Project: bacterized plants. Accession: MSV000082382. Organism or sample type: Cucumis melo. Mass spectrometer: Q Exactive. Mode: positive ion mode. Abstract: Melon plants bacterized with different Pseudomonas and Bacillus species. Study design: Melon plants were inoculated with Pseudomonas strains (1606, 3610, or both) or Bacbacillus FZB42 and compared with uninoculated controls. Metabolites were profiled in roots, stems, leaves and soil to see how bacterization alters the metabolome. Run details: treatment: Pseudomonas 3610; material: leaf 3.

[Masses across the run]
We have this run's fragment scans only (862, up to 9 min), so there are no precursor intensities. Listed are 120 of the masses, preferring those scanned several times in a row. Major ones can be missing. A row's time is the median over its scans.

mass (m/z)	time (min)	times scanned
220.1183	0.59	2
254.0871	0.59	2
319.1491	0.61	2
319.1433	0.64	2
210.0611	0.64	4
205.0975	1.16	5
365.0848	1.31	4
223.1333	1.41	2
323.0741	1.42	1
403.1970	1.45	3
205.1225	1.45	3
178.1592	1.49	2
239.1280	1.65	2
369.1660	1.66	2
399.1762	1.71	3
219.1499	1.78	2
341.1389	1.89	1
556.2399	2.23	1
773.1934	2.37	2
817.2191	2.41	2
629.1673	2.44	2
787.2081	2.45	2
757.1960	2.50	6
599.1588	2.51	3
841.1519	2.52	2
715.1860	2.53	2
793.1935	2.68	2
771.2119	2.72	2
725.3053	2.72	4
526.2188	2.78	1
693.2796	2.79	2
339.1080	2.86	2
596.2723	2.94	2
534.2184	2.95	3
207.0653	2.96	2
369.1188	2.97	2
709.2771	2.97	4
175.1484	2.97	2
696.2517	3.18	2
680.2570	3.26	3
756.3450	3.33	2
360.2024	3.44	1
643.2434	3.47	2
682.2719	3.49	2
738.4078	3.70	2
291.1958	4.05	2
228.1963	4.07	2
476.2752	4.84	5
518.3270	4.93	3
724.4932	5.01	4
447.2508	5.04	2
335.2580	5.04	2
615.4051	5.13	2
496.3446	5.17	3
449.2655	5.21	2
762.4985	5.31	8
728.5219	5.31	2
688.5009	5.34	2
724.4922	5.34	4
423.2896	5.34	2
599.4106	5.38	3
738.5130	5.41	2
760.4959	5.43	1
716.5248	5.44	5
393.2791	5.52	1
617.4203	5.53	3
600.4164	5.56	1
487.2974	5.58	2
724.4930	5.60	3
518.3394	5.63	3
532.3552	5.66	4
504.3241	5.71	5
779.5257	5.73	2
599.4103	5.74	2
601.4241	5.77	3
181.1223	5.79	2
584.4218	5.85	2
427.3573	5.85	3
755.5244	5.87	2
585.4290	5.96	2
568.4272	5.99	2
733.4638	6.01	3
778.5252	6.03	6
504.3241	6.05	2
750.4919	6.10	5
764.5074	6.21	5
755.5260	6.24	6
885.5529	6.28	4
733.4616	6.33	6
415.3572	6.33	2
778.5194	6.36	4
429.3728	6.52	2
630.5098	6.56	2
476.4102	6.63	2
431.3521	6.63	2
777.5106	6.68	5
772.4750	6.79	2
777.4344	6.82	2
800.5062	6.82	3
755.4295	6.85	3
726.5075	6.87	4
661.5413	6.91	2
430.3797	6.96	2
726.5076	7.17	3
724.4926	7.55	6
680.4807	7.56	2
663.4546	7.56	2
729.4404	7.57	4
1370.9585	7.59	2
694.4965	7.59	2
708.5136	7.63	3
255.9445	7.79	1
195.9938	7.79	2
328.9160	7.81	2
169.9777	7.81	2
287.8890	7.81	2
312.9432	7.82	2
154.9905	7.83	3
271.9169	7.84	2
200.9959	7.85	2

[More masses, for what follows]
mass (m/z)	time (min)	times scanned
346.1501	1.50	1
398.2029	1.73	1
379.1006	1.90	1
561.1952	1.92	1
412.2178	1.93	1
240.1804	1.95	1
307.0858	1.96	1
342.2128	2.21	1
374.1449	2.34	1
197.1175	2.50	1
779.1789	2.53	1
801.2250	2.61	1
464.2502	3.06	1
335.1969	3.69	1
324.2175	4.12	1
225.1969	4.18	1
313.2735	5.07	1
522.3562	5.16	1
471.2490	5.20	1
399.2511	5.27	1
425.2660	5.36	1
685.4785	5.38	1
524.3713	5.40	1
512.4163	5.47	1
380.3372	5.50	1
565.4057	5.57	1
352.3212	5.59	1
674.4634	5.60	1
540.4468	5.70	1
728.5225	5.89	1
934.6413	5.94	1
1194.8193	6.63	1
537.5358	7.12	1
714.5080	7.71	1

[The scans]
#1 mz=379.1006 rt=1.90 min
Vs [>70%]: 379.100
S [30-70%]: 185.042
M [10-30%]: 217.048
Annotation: Tentatively Feruloyl Hexoside, COc1cc(C=CC(=O)OC2OC(CO)C(O)C(O)C2O)ccc1O or a related isomer (C16H20O9, [M+Na]+).
Peak assignments:
- 185.042 = C6H10NaO5+
- 217.048 = C10H10NaO4+
- 379.100 = C16H20NaO9+ precursor
Structure candidates for C16H20O9 [M+Na]+, most likely first:
- Feruloyl Hexoside, COc1cc(C=CC(=O)OC2OC(CO)C(O)C(O)C2O)ccc1O: 12%
- COc1cc(C=CC(=O)O)ccc1OC1OC(CO)C(O)C(O)C1O: 5%
- not listed: 83%

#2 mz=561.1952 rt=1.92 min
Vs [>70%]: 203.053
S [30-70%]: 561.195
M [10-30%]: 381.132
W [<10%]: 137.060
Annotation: Likely Tanegoside (Not validated), COc1cc(C2OCC(C(OC3OC(CO)C(O)C(O)C3O)c3ccc(O)c(OC)c3)C2CO)ccc1O or a close isomer (C26H34O12, [M+Na]+). Class: Lignan glycosides.
Peak assignments:
- 137.060 = C8H9O2+
- 203.053 = C6H12NaO6+
- 381.132 = C20H22NaO6+
- 561.195 = C26H34NaO12+ precursor
Structure candidates for C26H34O12 [M+Na]+, most likely first:
- Tanegoside (Not validated), COc1cc(C2OCC(C(OC3OC(CO)C(O)C(O)C3O)c3ccc(O)c(OC)c3)C2CO)ccc1O: 18%
- not listed: 82%

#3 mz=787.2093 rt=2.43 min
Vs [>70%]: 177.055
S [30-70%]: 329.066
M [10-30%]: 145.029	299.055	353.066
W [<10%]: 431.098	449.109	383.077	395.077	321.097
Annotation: COc1cc(C=CC(=O)OCC2OC(OC3C(c4c(O)cc5oc(-c6ccc(O)c(O)c6)cc(=O)c5c4O)OC(CO)C(O)C3O)C(O)C(O)C2O)ccc1O or a close isomer (C37H38O19, [M+H]+). Class: Flavonoids.
Peak assignments:
- 145.029 = C9H5O2+
- 177.055 = C10H9O3+
- 299.055 = C16H11O6+
- 321.097 = C16H17O7+
- 329.066 = C17H13O7+
- 353.066 = C19H13O7+
- 383.077 = C20H15O8+
- 395.077 = C21H15O8+
- 431.098 = C21H19O10+
- 449.109 = C21H21O11+
Structure candidates for C37H38O19 [M+H]+, most likely first:
- COc1cc(C=CC(=O)OCC2OC(OC3C(c4c(O)cc5oc(-c6ccc(O)c(O)c6)cc(=O)c5c4O)OC(CO)C(O)C3O)C(O)C(O)C2O)ccc1O: 19%
- 7-O-(6-feruoylglucosyl)isoorientin, COc1cc(C=CC(=O)OCC2OC(Oc3cc4oc(-c5ccc(O)c(O)c5)cc(=O)c4c(O)c3C3OC(CO)C(O)C(O)C3O)C(O)C(O)C2O)ccc1O: 8%
- not listed: 73%

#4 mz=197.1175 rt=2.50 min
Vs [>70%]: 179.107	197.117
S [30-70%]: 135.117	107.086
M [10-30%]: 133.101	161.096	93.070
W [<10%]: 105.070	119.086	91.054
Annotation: Loliolide, C11H16O3, [M+H]+, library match (level 2). SMILES CC1(C)CC(O)CC2(C)OC(=O)C=C12 Regioisomers cannot be ruled out by MS2.
Peak assignments:
- 91.054 = C7H7+
- 93.070 = C7H9+
- 105.070 = C8H9+ (loss of C3H8O3)
- 107.086 = C8H11+ (loss of C3H6O3)
- 119.086 = C9H11+ (loss of C2H6O3)
- 133.101 = C10H13+ (loss of CH2O2 + H2O)
- 135.117 = C10H15+ (loss of CH2O3)
- 161.096 = C11H13O+ (loss of 2 H2O)
- 179.107 = C11H15O2+ (loss of H2O)
- 197.117 = C11H17O3+ precursor

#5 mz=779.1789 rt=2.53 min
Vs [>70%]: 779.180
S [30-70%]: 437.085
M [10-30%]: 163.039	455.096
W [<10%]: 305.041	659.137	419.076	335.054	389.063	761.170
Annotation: Tentatively Isovitexin 7-O-(6'''-caffeoyl)-glucopyranoside, O=C(C=Cc1ccc(O)c(O)c1)OCC1OC(Oc2cc3oc(-c4ccc(O)cc4)cc(=O)c3c(O)c2C2OC(CO)C(O)C(O)C2O)C(O)C(O)C1O or a related isomer (C36H36O18, [M+Na]+).
Peak assignments:
- 163.039 = C9H7O3+
- 305.041 = C16H10NaO5+
- 335.054 = C19H11O6+
- 389.063 = C20H14NaO7+
- 419.076 = C23H15O8+
- 437.085 = C21H18NaO9+
- 455.096 = C21H20NaO10+
- 659.137 = C32H28NaO14+
- 761.170 = C36H34NaO17+ (loss of H2O)
- 779.180 = C36H36NaO18+ precursor
Structure candidates for C36H36O18 [M+Na]+, most likely first:
- Isovitexin 7-O-(6'''-caffeoyl)-glucopyranoside, O=C(C=Cc1ccc(O)c(O)c1)OCC1OC(Oc2cc3oc(-c4ccc(O)cc4)cc(=O)c3c(O)c2C2OC(CO)C(O)C(O)C2O)C(O)C(O)C1O: 13%
- O=C(C=Cc1ccc(O)c(O)c1)OCC1OC(OC2C(c3c(O)cc4oc(-c5ccc(O)cc5)cc(=O)c4c3O)OC(CO)C(O)C2O)C(O)C(O)C1O: 6%
- not listed: 81%

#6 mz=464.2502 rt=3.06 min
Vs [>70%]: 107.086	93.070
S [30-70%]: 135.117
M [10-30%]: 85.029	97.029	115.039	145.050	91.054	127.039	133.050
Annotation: C21H34O10, [M+NH4]+: CC1(C)C2CC=C(COC3OC(COC4OCC(O)(CO)C4O)C(O)C(O)C3O)C1C2 or an isomer (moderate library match).
Peak assignments:
- 85.029 = C4H5O2+
- 91.054 = C7H7+
- 93.070 = C7H9+
- 97.029 = C5H5O2+
- 107.086 = C8H11+
- 115.039 = C5H7O3+
- 127.039 = C6H7O3+
- 133.050 = C5H9O4+
- 135.117 = C10H15+
- 145.050 = C6H9O4+

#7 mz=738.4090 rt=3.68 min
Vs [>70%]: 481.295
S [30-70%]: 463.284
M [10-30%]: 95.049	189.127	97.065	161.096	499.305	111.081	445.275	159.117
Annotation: Tentative: Cucurbitacin B 2-O-beta-D-glucoside (C38H56O13, [M+NH4]+), CC(=O)OC(C)(C)C=CC(=O)C(C)(O)C1C(O)CC2(C)C3CC=C4C(CC(OC5OC(CO)C(O)C(O)C5O)C(=O)C4(C)C)C3(C)C(=O)CC12C, or a close isomer. (Steroids and steroid derivatives).
Peak assignments:
- 95.049 = C6H7O+
- 97.065 = C6H9O+
- 111.081 = C7H11O+
- 159.117 = C12H15+
- 161.096 = C11H13O+
- 189.127 = C13H17O+
- 481.295 = C30H41O5+

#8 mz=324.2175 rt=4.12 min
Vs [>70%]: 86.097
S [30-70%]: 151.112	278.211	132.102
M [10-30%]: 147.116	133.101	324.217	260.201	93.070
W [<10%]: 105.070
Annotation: [M+H]+ of JA-L-Ile (C18H29NO4); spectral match. C1CC(=O)C(CC=CCC)C1CC(=O)NC(C(=O)O)C(C)CC A positional isomer or stereoisomer could give the same spectrum. Class: Organic acids and derivatives / Carboxylic acids and derivatives.
Peak assignments:
- 86.097 = C5H12N+
- 93.070 = C7H9+
- 105.070 = C8H9+
- 132.102 = C6H14NO2+
- 133.101 = C10H13+
- 147.116 = C11H15+
- 151.112 = C10H15O+
- 260.201 = C17H26NO+ (loss of CH2O2 + H2O)
- 278.211 = C17H28NO2+ (loss of CH2O2)
- 324.217 = C18H30NO4+ precursor

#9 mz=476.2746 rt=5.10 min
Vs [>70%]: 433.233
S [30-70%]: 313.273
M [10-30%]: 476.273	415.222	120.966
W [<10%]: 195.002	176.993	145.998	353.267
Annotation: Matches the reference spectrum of LPE 16:0: C21H44NO7P, ion [M+Na]+.
Peak assignments:
- 145.998 = C2H6NNaO3P+
- 176.993 = C3H7NaO5P+
- 195.002 = C3H9NaO6P+
- 313.273 = C19H37O3+
- 353.267 = C19H38NaO4+
- 415.222 = C19H37NaO6P+ (loss of C2H7NO)
- 433.233 = C19H39NaO7P+ (loss of C2H5N)
- 476.273 = C21H44NNaO7P+ precursor

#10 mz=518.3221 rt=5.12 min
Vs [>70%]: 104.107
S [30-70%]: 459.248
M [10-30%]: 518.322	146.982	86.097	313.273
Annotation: LPC 16:0, C24H50NO7P, [M+Na]+ (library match).
Peak assignments:
- 86.097 = C5H12N+
- 104.107 = C5H14NO+
- 146.982 = C2H5NaO4P+
- 313.273 = C19H37O3+
- 459.248 = C21H41NaO7P+ (loss of C3H9N)
- 518.322 = C24H50NNaO7P+ precursor

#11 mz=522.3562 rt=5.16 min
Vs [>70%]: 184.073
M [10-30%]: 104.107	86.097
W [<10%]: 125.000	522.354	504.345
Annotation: lysophosphatidylcholine; LPC 18:1; C26H52NO7P; [M+H]+.
Peak assignments:
- 86.097 = C5H12N+
- 104.107 = C5H14NO+
- 125.000 = C2H6O4P+
- 184.073 = C5H15NO4P+
- 522.354 = C26H53NO7P+ precursor

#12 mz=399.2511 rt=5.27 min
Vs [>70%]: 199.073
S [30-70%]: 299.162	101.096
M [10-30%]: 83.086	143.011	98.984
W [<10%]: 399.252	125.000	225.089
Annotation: [M+H]+ of Tri(butoxyethyl)phosphate (C18H39O7P); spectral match. CCCCOCCOP(=O)(OCCOCCCC)OCCOCCCC.
Peak assignments:
- 83.086 = C6H11+
- 98.984 = H4O4P+
- 101.096 = C6H13O+ from *CCOCCCC
- 125.000 = C2H6O4P+
- 143.011 = C2H8O5P+
- 199.073 = C6H16O5P+
- 225.089 = C8H18O5P+
- 299.162 = C12H28O6P+ from *OP(=O)(OCCOCCCC)OCCOCCCC
- 399.252 = C18H40O7P+ precursor

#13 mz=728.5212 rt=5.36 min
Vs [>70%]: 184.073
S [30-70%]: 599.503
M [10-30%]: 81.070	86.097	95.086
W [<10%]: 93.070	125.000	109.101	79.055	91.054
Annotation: Level 3: PC 32:3 | C40H74NO8P | [M+H]+.
Peak assignments:
- 79.055 = C6H7+
- 81.070 = C6H9+
- 86.097 = C5H12N+
- 93.070 = C7H9+
- 95.086 = C7H11+
- 109.101 = C8H13+
- 125.000 = C2H6O4P+
- 184.073 = C5H15NO4P+
- 599.503 = C39H67O4+

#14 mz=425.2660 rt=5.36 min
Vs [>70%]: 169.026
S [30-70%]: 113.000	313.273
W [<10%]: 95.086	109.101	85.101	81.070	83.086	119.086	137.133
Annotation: Tentatively CCCCCCCCCCCCCCCC(=O)OCC(O)COP(=O)(O)OC or a related isomer (C20H41O7P, [M+H]+).
Peak assignments:
- 81.070 = C6H9+
- 83.086 = C6H11+
- 85.101 = C6H13+
- 95.086 = C7H11+
- 109.101 = C8H13+
- 113.000 = CH6O4P+
- 169.026 = C4H10O5P+
- 313.273 = C19H37O3+

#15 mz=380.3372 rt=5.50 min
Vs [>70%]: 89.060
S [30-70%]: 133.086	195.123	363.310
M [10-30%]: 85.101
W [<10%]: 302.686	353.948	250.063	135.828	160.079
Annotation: Likely 3,6,9,12-Tetraoxatetracosan-1-ol, CCCCCCCCCCCCOCCOCCOCCOCCO or a close isomer (C20H42O5, [M+NH4]+). Class: Organooxygen compounds.
Peak assignments:
- 85.101 = C6H13+
- 195.123 = C8H19O5+
- 363.310 = C20H43O5+ (loss of NH3)

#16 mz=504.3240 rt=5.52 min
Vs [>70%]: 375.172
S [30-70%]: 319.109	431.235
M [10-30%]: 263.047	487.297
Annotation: [M+NH4]+ of C29H43O4P; best candidate, uncertain: CC(C)(C)c1cc2c(c(C(C)(C)C)c1)OP(=O)(O)Oc1c(cc(C(C)(C)C)cc1C(C)(C)C)C2.
Peak assignments:
- 263.047 = C13H12O4P+
- 319.109 = C17H20O4P+
- 375.172 = C21H28O4P+
- 431.235 = C25H36O4P+ (loss of C4H11N)
- 487.297 = C29H44O4P+ (loss of NH3)
Structure candidates for C29H43O4P [M+NH4]+, most likely first:
- CC(C)(C)c1cc2c(c(C(C)(C)C)c1)OP(=O)(O)Oc1c(cc(C(C)(C)C)cc1C(C)(C)C)C2: 63%
- not listed: 37%

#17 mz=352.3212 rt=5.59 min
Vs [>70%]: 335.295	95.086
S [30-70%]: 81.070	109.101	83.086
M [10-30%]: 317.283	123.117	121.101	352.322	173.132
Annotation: Tentatively the lipid FA 22:3 (C22H38O2, [M+NH4]+).
Peak assignments:
- 81.070 = C6H9+
- 83.086 = C6H11+
- 95.086 = C7H11+
- 109.101 = C8H13+
- 121.101 = C9H13+
- 123.117 = C9H15+
- 173.132 = C13H17+
- 317.283 = C22H37O+ (loss of H2O + NH3)
- 335.295 = C22H39O2+ (loss of NH3)
- 352.322 = C22H42NO2+ precursor

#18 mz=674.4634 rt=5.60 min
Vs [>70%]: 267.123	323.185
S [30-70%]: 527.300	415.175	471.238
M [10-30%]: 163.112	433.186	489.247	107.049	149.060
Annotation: [M+NH4]+ of C39H60O8, probably CC(C)(C)c1cc(CCC(=O)OCC(CO)(CO)COC(=O)CCc2cc(C(C)(C)C)c(O)c(C(C)(C)C)c2)cc(C(C)(C)C)c1O. Class: Benzene and substituted derivatives.
Peak assignments:
- 107.049 = C7H7O+ hydroxybenzyl
- 149.060 = C9H9O2+
- 163.112 = C11H15O+
- 267.123 = C14H19O5+
- 323.185 = C18H27O5+
- 433.186 = C23H29O8+
- 489.247 = C27H37O8+
Structure candidates for C39H60O8 [M+NH4]+, most likely first:
- CC(C)(C)c1cc(CCC(=O)OCC(CO)(CO)COC(=O)CCc2cc(C(C)(C)C)c(O)c(C(C)(C)C)c2)cc(C(C)(C)C)c1O: 77%
- not listed: 23%

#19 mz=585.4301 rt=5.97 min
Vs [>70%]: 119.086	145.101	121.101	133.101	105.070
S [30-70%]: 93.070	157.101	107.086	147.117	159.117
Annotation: Level 3: C40H56O3 | [M+H]+ | Antheraxanthin or isomer | CC(C=CC=C(C)C=CC1=C(C)CC(O)CC1(C)C)=CC=CC=C(C)C=CC=C(C)C=CC12OC1(C)CC(O)CC2(C)C. (Prenol lipids).
Peak assignments:
- 93.070 = C7H9+
- 105.070 = C8H9+
- 107.086 = C8H11+
- 119.086 = C9H11+
- 121.101 = C9H13+
- 133.101 = C10H13+
- 145.101 = C11H13+
- 147.117 = C11H15+
- 157.101 = C12H13+
- 159.117 = C12H15+

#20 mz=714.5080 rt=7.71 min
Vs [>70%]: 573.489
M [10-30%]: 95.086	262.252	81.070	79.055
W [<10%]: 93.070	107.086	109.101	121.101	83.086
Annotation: PE 34:3, C39H72NO8P, [M+H]+; phosphatidylethanolamine by its class-specific fragments. Only the total of carbons and double bonds is known.
Peak assignments:
- 79.055 = C6H7+
- 81.070 = C6H9+
- 83.086 = C6H11+
- 93.070 = C7H9+
- 95.086 = C7H11+
- 107.086 = C8H11+
- 109.101 = C8H13+
- 121.101 = C9H13+
- 262.252 = C18H32N+
- 573.489 = C37H65O4+

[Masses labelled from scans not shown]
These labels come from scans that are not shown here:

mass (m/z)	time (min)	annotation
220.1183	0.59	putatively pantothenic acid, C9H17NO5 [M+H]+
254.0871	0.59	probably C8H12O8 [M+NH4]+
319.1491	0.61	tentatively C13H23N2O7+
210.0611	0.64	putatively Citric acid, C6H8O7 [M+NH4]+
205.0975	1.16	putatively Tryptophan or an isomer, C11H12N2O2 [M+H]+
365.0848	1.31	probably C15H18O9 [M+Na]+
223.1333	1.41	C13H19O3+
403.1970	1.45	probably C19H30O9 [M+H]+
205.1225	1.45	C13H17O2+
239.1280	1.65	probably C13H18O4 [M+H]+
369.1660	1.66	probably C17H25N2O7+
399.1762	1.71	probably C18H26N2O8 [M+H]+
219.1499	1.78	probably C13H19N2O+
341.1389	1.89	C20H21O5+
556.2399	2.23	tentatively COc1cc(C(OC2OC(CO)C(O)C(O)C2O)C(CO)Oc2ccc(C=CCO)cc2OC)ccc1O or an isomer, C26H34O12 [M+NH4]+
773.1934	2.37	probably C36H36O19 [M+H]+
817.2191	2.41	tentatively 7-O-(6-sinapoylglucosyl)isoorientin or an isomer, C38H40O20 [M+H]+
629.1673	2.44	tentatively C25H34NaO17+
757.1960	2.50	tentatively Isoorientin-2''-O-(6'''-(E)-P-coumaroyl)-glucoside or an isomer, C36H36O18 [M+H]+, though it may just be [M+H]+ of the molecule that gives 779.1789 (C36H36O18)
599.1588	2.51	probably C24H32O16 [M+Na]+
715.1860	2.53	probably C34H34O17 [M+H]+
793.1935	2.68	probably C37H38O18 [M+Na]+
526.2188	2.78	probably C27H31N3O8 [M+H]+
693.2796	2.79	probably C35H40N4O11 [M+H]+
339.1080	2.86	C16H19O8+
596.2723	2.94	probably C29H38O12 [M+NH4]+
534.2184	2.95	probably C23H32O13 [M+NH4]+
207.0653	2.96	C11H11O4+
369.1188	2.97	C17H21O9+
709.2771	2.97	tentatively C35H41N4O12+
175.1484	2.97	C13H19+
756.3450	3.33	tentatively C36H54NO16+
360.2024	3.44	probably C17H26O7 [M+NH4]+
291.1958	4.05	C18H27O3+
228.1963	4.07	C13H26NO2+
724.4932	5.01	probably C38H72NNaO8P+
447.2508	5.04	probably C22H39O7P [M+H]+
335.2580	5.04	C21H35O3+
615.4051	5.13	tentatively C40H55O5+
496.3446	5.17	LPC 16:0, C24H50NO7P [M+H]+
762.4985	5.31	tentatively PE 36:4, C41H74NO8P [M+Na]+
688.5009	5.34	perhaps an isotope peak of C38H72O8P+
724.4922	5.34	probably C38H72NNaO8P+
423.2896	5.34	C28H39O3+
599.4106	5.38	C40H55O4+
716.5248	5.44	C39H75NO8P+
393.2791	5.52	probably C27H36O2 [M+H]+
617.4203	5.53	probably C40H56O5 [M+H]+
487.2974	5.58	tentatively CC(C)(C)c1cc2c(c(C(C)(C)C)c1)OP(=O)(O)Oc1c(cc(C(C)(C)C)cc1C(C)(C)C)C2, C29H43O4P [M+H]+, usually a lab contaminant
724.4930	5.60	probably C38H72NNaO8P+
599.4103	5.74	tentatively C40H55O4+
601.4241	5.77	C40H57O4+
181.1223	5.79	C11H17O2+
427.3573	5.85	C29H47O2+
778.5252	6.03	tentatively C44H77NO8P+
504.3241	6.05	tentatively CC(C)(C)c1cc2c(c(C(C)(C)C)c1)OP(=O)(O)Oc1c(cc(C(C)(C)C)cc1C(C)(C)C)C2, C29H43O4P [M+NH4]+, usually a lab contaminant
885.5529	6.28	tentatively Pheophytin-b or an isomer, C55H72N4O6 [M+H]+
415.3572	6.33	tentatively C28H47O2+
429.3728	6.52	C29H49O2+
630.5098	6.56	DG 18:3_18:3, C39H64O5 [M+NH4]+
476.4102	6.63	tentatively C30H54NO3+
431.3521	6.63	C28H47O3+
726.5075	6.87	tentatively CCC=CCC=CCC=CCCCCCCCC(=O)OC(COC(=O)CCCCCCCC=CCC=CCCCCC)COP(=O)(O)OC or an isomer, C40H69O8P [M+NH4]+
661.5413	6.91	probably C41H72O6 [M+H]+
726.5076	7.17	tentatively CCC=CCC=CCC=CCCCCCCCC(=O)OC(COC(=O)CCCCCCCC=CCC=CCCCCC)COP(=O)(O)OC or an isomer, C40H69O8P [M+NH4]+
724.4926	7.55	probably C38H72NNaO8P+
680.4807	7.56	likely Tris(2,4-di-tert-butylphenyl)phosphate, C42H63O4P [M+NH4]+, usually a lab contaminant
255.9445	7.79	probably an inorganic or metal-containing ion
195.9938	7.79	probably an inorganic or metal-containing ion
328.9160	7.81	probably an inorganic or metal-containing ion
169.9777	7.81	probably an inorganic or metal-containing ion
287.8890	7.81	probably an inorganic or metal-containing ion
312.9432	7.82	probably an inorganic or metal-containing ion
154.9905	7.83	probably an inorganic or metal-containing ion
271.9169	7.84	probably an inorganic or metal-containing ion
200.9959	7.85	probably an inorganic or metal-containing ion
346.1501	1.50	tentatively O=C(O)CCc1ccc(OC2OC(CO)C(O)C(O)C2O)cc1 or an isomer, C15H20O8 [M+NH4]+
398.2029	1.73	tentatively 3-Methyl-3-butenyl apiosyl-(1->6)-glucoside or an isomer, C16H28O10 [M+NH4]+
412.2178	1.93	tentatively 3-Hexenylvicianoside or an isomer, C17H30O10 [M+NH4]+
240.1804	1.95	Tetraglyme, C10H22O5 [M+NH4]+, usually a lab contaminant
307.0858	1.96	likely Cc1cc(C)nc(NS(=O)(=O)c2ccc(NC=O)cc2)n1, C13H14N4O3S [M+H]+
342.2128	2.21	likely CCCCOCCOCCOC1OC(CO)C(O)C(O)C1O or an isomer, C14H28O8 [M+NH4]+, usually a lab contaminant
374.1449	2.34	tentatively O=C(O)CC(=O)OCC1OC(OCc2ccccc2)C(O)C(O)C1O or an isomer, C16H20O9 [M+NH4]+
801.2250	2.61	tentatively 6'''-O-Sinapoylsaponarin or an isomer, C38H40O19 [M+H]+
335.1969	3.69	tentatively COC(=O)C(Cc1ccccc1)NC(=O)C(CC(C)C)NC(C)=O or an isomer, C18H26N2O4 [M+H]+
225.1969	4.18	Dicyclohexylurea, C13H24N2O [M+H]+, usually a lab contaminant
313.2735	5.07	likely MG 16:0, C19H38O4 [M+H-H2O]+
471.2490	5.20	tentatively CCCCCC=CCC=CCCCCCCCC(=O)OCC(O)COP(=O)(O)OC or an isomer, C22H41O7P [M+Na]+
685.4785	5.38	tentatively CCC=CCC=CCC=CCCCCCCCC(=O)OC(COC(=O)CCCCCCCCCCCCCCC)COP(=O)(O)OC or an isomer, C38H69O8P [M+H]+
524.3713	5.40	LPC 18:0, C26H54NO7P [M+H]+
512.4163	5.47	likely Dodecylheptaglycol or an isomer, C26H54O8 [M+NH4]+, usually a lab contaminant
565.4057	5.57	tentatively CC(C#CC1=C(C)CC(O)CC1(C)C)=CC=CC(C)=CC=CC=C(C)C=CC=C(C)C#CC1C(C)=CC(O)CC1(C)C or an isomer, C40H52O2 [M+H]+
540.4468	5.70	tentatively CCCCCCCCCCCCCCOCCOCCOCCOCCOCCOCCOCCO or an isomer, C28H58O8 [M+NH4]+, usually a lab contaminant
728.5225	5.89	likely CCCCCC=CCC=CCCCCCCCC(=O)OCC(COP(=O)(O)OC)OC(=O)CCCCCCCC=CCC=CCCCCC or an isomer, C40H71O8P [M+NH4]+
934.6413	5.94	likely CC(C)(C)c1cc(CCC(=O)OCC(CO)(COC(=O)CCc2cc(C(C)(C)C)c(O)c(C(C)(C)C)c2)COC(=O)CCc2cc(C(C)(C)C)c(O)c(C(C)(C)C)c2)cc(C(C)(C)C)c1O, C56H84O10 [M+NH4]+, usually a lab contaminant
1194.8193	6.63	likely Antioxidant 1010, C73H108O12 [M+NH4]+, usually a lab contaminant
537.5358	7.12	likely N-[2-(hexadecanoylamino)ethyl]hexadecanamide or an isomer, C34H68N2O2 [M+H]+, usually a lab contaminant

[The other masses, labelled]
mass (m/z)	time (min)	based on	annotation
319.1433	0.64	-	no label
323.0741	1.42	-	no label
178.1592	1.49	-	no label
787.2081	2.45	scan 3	COc1cc(C=CC(=O)OCC2OC(OC3C(c4c(O)cc5oc(-c6ccc(O)c(O)c6)cc(=O)c5c4O)OC(CO)C(O)C3O)C(O)C(O)C2O)ccc1O or an isomer, C37H38O19 [M+H]+
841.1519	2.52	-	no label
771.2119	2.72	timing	probably [M+H]+ of the molecule that gives 793.1935 (C37H38O18)
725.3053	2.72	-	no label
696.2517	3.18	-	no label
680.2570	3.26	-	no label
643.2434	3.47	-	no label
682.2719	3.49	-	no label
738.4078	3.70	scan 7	tentatively Cucurbitacin B 2-O-beta-D-glucoside or an isomer, C38H56O13 [M+NH4]+
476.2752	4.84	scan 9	putatively LPE 16:0, C21H44NO7P [M+Na]+
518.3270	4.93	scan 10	putatively LPC 16:0, C24H50NO7P [M+Na]+
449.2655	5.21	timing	probably [M+H]+ of the molecule that gives 471.2490 (tentatively CCCCCC=CCC=CCCCCCCCC(=O)OCC(O)COP(=O)(O)OC or an isomer)
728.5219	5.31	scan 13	PC 32:3, C40H74NO8P [M+H]+
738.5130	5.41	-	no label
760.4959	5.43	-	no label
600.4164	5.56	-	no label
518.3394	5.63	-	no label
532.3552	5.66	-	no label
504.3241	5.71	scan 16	tentatively CC(C)(C)c1cc2c(c(C(C)(C)C)c1)OP(=O)(O)Oc1c(cc(C(C)(C)C)cc1C(C)(C)C)C2, C29H43O4P [M+NH4]+, usually a lab contaminant
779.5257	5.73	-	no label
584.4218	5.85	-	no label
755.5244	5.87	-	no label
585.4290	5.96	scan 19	tentatively Antheraxanthin or an isomer, C40H56O3 [M+H]+
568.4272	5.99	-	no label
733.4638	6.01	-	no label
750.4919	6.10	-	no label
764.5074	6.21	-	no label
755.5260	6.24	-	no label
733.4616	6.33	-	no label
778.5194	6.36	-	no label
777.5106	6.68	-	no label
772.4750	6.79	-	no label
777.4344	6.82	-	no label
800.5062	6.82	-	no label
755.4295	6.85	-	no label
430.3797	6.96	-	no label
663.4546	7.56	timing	probably [M+H]+ of the molecule that gives 680.4807 (likely Tris(2,4-di-tert-butylphenyl)phosphate), usually a lab contaminant
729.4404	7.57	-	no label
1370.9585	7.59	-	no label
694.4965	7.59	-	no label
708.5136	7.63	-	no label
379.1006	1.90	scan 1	tentatively Feruloyl Hexoside or an isomer, C16H20O9 [M+Na]+
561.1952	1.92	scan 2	likely Tanegoside (Not validated) or an isomer, C26H34O12 [M+Na]+
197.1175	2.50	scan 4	putatively Loliolide, C11H16O3 [M+H]+
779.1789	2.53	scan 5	tentatively Isovitexin 7-O-(6'''-caffeoyl)-glucopyranoside or an isomer, C36H36O18 [M+Na]+
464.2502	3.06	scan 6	tentatively CC1(C)C2CC=C(COC3OC(COC4OCC(O)(CO)C4O)C(O)C(O)C3O)C1C2 or an isomer, C21H34O10 [M+NH4]+
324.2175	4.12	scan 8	putatively JA-L-Ile or an isomer, C18H29NO4 [M+H]+
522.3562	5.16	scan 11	LPC 18:1, C26H52NO7P [M+H]+
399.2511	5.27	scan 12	putatively Tri(butoxyethyl)phosphate, C18H39O7P [M+H]+, usually a lab contaminant
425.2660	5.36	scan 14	tentatively CCCCCCCCCCCCCCCC(=O)OCC(O)COP(=O)(O)OC or an isomer, C20H41O7P [M+H]+
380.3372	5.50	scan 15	likely 3,6,9,12-Tetraoxatetracosan-1-ol or an isomer, C20H42O5 [M+NH4]+, usually a lab contaminant
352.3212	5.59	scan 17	tentatively FA 22:3, C22H38O2 [M+NH4]+
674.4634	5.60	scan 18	likely CC(C)(C)c1cc(CCC(=O)OCC(CO)(CO)COC(=O)CCc2cc(C(C)(C)C)c(O)c(C(C)(C)C)c2)cc(C(C)(C)C)c1O, C39H60O8 [M+NH4]+, usually a lab contaminant
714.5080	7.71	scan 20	PE 34:3, C39H72NO8P [M+H]+

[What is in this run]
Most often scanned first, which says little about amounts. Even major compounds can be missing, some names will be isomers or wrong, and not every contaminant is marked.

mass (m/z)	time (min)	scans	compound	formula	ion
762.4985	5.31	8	tentatively PE 36:4	C41H74NO8P	[M+Na]+
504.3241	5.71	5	tentatively CC(C)(C)c1cc2c(c(C(C)(C)C)c1)OP(=O)(O)Oc1c(cc(C(C)(C)C)cc1C(C)(C)C)C2, usually a lab contaminant	C29H43O4P	[M+NH4]+
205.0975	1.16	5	putatively Tryptophan or an isomer	C11H12N2O2	[M+H]+
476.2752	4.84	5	putatively LPE 16:0	C21H44NO7P	[M+Na]+
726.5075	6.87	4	tentatively CCC=CCC=CCC=CCCCCCCCC(=O)OC(COC(=O)CCCCCCCC=CCC=CCCCCC)COP(=O)(O)OC or an isomer	C40H69O8P	[M+NH4]+
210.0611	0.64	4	putatively Citric acid	C6H8O7	[M+NH4]+
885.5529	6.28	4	tentatively Pheophytin-b or an isomer	C55H72N4O6	[M+H]+
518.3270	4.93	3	putatively LPC 16:0	C24H50NO7P	[M+Na]+
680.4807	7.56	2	likely Tris(2,4-di-tert-butylphenyl)phosphate, usually a lab contaminant	C42H63O4P	[M+NH4]+
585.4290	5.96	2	tentatively Antheraxanthin or an isomer	C40H56O3	[M+H]+
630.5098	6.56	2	DG 18:3_18:3	C39H64O5	[M+NH4]+
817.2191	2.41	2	tentatively 7-O-(6-sinapoylglucosyl)isoorientin or an isomer	C38H40O20	[M+H]+
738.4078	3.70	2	tentatively Cucurbitacin B 2-O-beta-D-glucoside or an isomer	C38H56O13	[M+NH4]+
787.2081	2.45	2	COc1cc(C=CC(=O)OCC2OC(OC3C(c4c(O)cc5oc(-c6ccc(O)c(O)c6)cc(=O)c5c4O)OC(CO)C(O)C3O)C(O)C(O)C2O)ccc1O or an isomer	C37H38O19	[M+H]+
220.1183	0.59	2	putatively pantothenic acid	C9H17NO5	[M+H]+
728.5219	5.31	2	PC 32:3	C40H74NO8P	[M+H]+
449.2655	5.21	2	tentatively CCCCCC=CCC=CCCCCCCCC(=O)OCC(O)COP(=O)(O)OC or an isomer	C22H41O7P	probably [M+H]+
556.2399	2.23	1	tentatively COc1cc(C(OC2OC(CO)C(O)C(O)C2O)C(CO)Oc2ccc(C=CCO)cc2OC)ccc1O or an isomer	C26H34O12	[M+NH4]+
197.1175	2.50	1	putatively Loliolide	C11H16O3	[M+H]+
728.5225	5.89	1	likely CCCCCC=CCC=CCCCCCCCC(=O)OCC(COP(=O)(O)OC)OC(=O)CCCCCCCC=CCC=CCCCCC or an isomer	C40H71O8P	[M+NH4]+
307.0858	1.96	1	likely Cc1cc(C)nc(NS(=O)(=O)c2ccc(NC=O)cc2)n1	C13H14N4O3S	[M+H]+
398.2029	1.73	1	tentatively 3-Methyl-3-butenyl apiosyl-(1->6)-glucoside or an isomer	C16H28O10	[M+NH4]+
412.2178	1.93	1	tentatively 3-Hexenylvicianoside or an isomer	C17H30O10	[M+NH4]+
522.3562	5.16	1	LPC 18:1	C26H52NO7P	[M+H]+
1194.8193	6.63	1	likely Antioxidant 1010, usually a lab contaminant	C73H108O12	[M+NH4]+
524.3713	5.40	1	LPC 18:0	C26H54NO7P	[M+H]+
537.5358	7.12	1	likely N-[2-(hexadecanoylamino)ethyl]hexadecanamide or an isomer, usually a lab contaminant	C34H68N2O2	[M+H]+
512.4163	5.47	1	likely Dodecylheptaglycol or an isomer, usually a lab contaminant	C26H54O8	[M+NH4]+
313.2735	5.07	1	likely MG 16:0	C19H38O4	[M+H-H2O]+
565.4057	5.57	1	tentatively CC(C#CC1=C(C)CC(O)CC1(C)C)=CC=CC(C)=CC=CC=C(C)C=CC=C(C)C#CC1C(C)=CC(O)CC1(C)C or an isomer	C40H52O2	[M+H]+
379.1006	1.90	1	tentatively Feruloyl Hexoside or an isomer	C16H20O9	[M+Na]+
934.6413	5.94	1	likely CC(C)(C)c1cc(CCC(=O)OCC(CO)(COC(=O)CCc2cc(C(C)(C)C)c(O)c(C(C)(C)C)c2)COC(=O)CCc2cc(C(C)(C)C)c(O)c(C(C)(C)C)c2)cc(C(C)(C)C)c1O, usually a lab contaminant	C56H84O10	[M+NH4]+
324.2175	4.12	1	putatively JA-L-Ile or an isomer	C18H29NO4	[M+H]+
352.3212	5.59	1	tentatively FA 22:3	C22H38O2	[M+NH4]+
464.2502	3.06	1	tentatively CC1(C)C2CC=C(COC3OC(COC4OCC(O)(CO)C4O)C(O)C(O)C3O)C1C2 or an isomer	C21H34O10	[M+NH4]+
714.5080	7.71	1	PE 34:3	C39H72NO8P	[M+H]+
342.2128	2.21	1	likely CCCCOCCOCCOC1OC(CO)C(O)C(O)C1O or an isomer, usually a lab contaminant	C14H28O8	[M+NH4]+
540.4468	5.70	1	tentatively CCCCCCCCCCCCCCOCCOCCOCCOCCOCCOCCOCCO or an isomer, usually a lab contaminant	C28H58O8	[M+NH4]+
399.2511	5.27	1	putatively Tri(butoxyethyl)phosphate, usually a lab contaminant	C18H39O7P	[M+H]+
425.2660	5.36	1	tentatively CCCCCCCCCCCCCCCC(=O)OCC(O)COP(=O)(O)OC or an isomer	C20H41O7P	[M+H]+
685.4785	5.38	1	tentatively CCC=CCC=CCC=CCCCCCCCC(=O)OC(COC(=O)CCCCCCCCCCCCCCC)COP(=O)(O)OC or an isomer	C38H69O8P	[M+H]+
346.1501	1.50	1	tentatively O=C(O)CCc1ccc(OC2OC(CO)C(O)C(O)C2O)cc1 or an isomer	C15H20O8	[M+NH4]+
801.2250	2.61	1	tentatively 6'''-O-Sinapoylsaponarin or an isomer	C38H40O19	[M+H]+
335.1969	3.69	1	tentatively COC(=O)C(Cc1ccccc1)NC(=O)C(CC(C)C)NC(C)=O or an isomer	C18H26N2O4	[M+H]+
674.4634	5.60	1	likely CC(C)(C)c1cc(CCC(=O)OCC(CO)(CO)COC(=O)CCc2cc(C(C)(C)C)c(O)c(C(C)(C)C)c2)cc(C(C)(C)C)c1O, usually a lab contaminant	C39H60O8	[M+NH4]+
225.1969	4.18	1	Dicyclohexylurea, usually a lab contaminant	C13H24N2O	[M+H]+
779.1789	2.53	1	tentatively Isovitexin 7-O-(6'''-caffeoyl)-glucopyranoside or an isomer	C36H36O18	[M+Na]+
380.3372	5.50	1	likely 3,6,9,12-Tetraoxatetracosan-1-ol or an isomer, usually a lab contaminant	C20H42O5	[M+NH4]+
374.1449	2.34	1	tentatively O=C(O)CC(=O)OCC1OC(OCc2ccccc2)C(O)C(O)C1O or an isomer	C16H20O9	[M+NH4]+
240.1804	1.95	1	Tetraglyme, usually a lab contaminant	C10H22O5	[M+NH4]+
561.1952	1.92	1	likely Tanegoside (Not validated) or an isomer	C26H34O12	[M+Na]+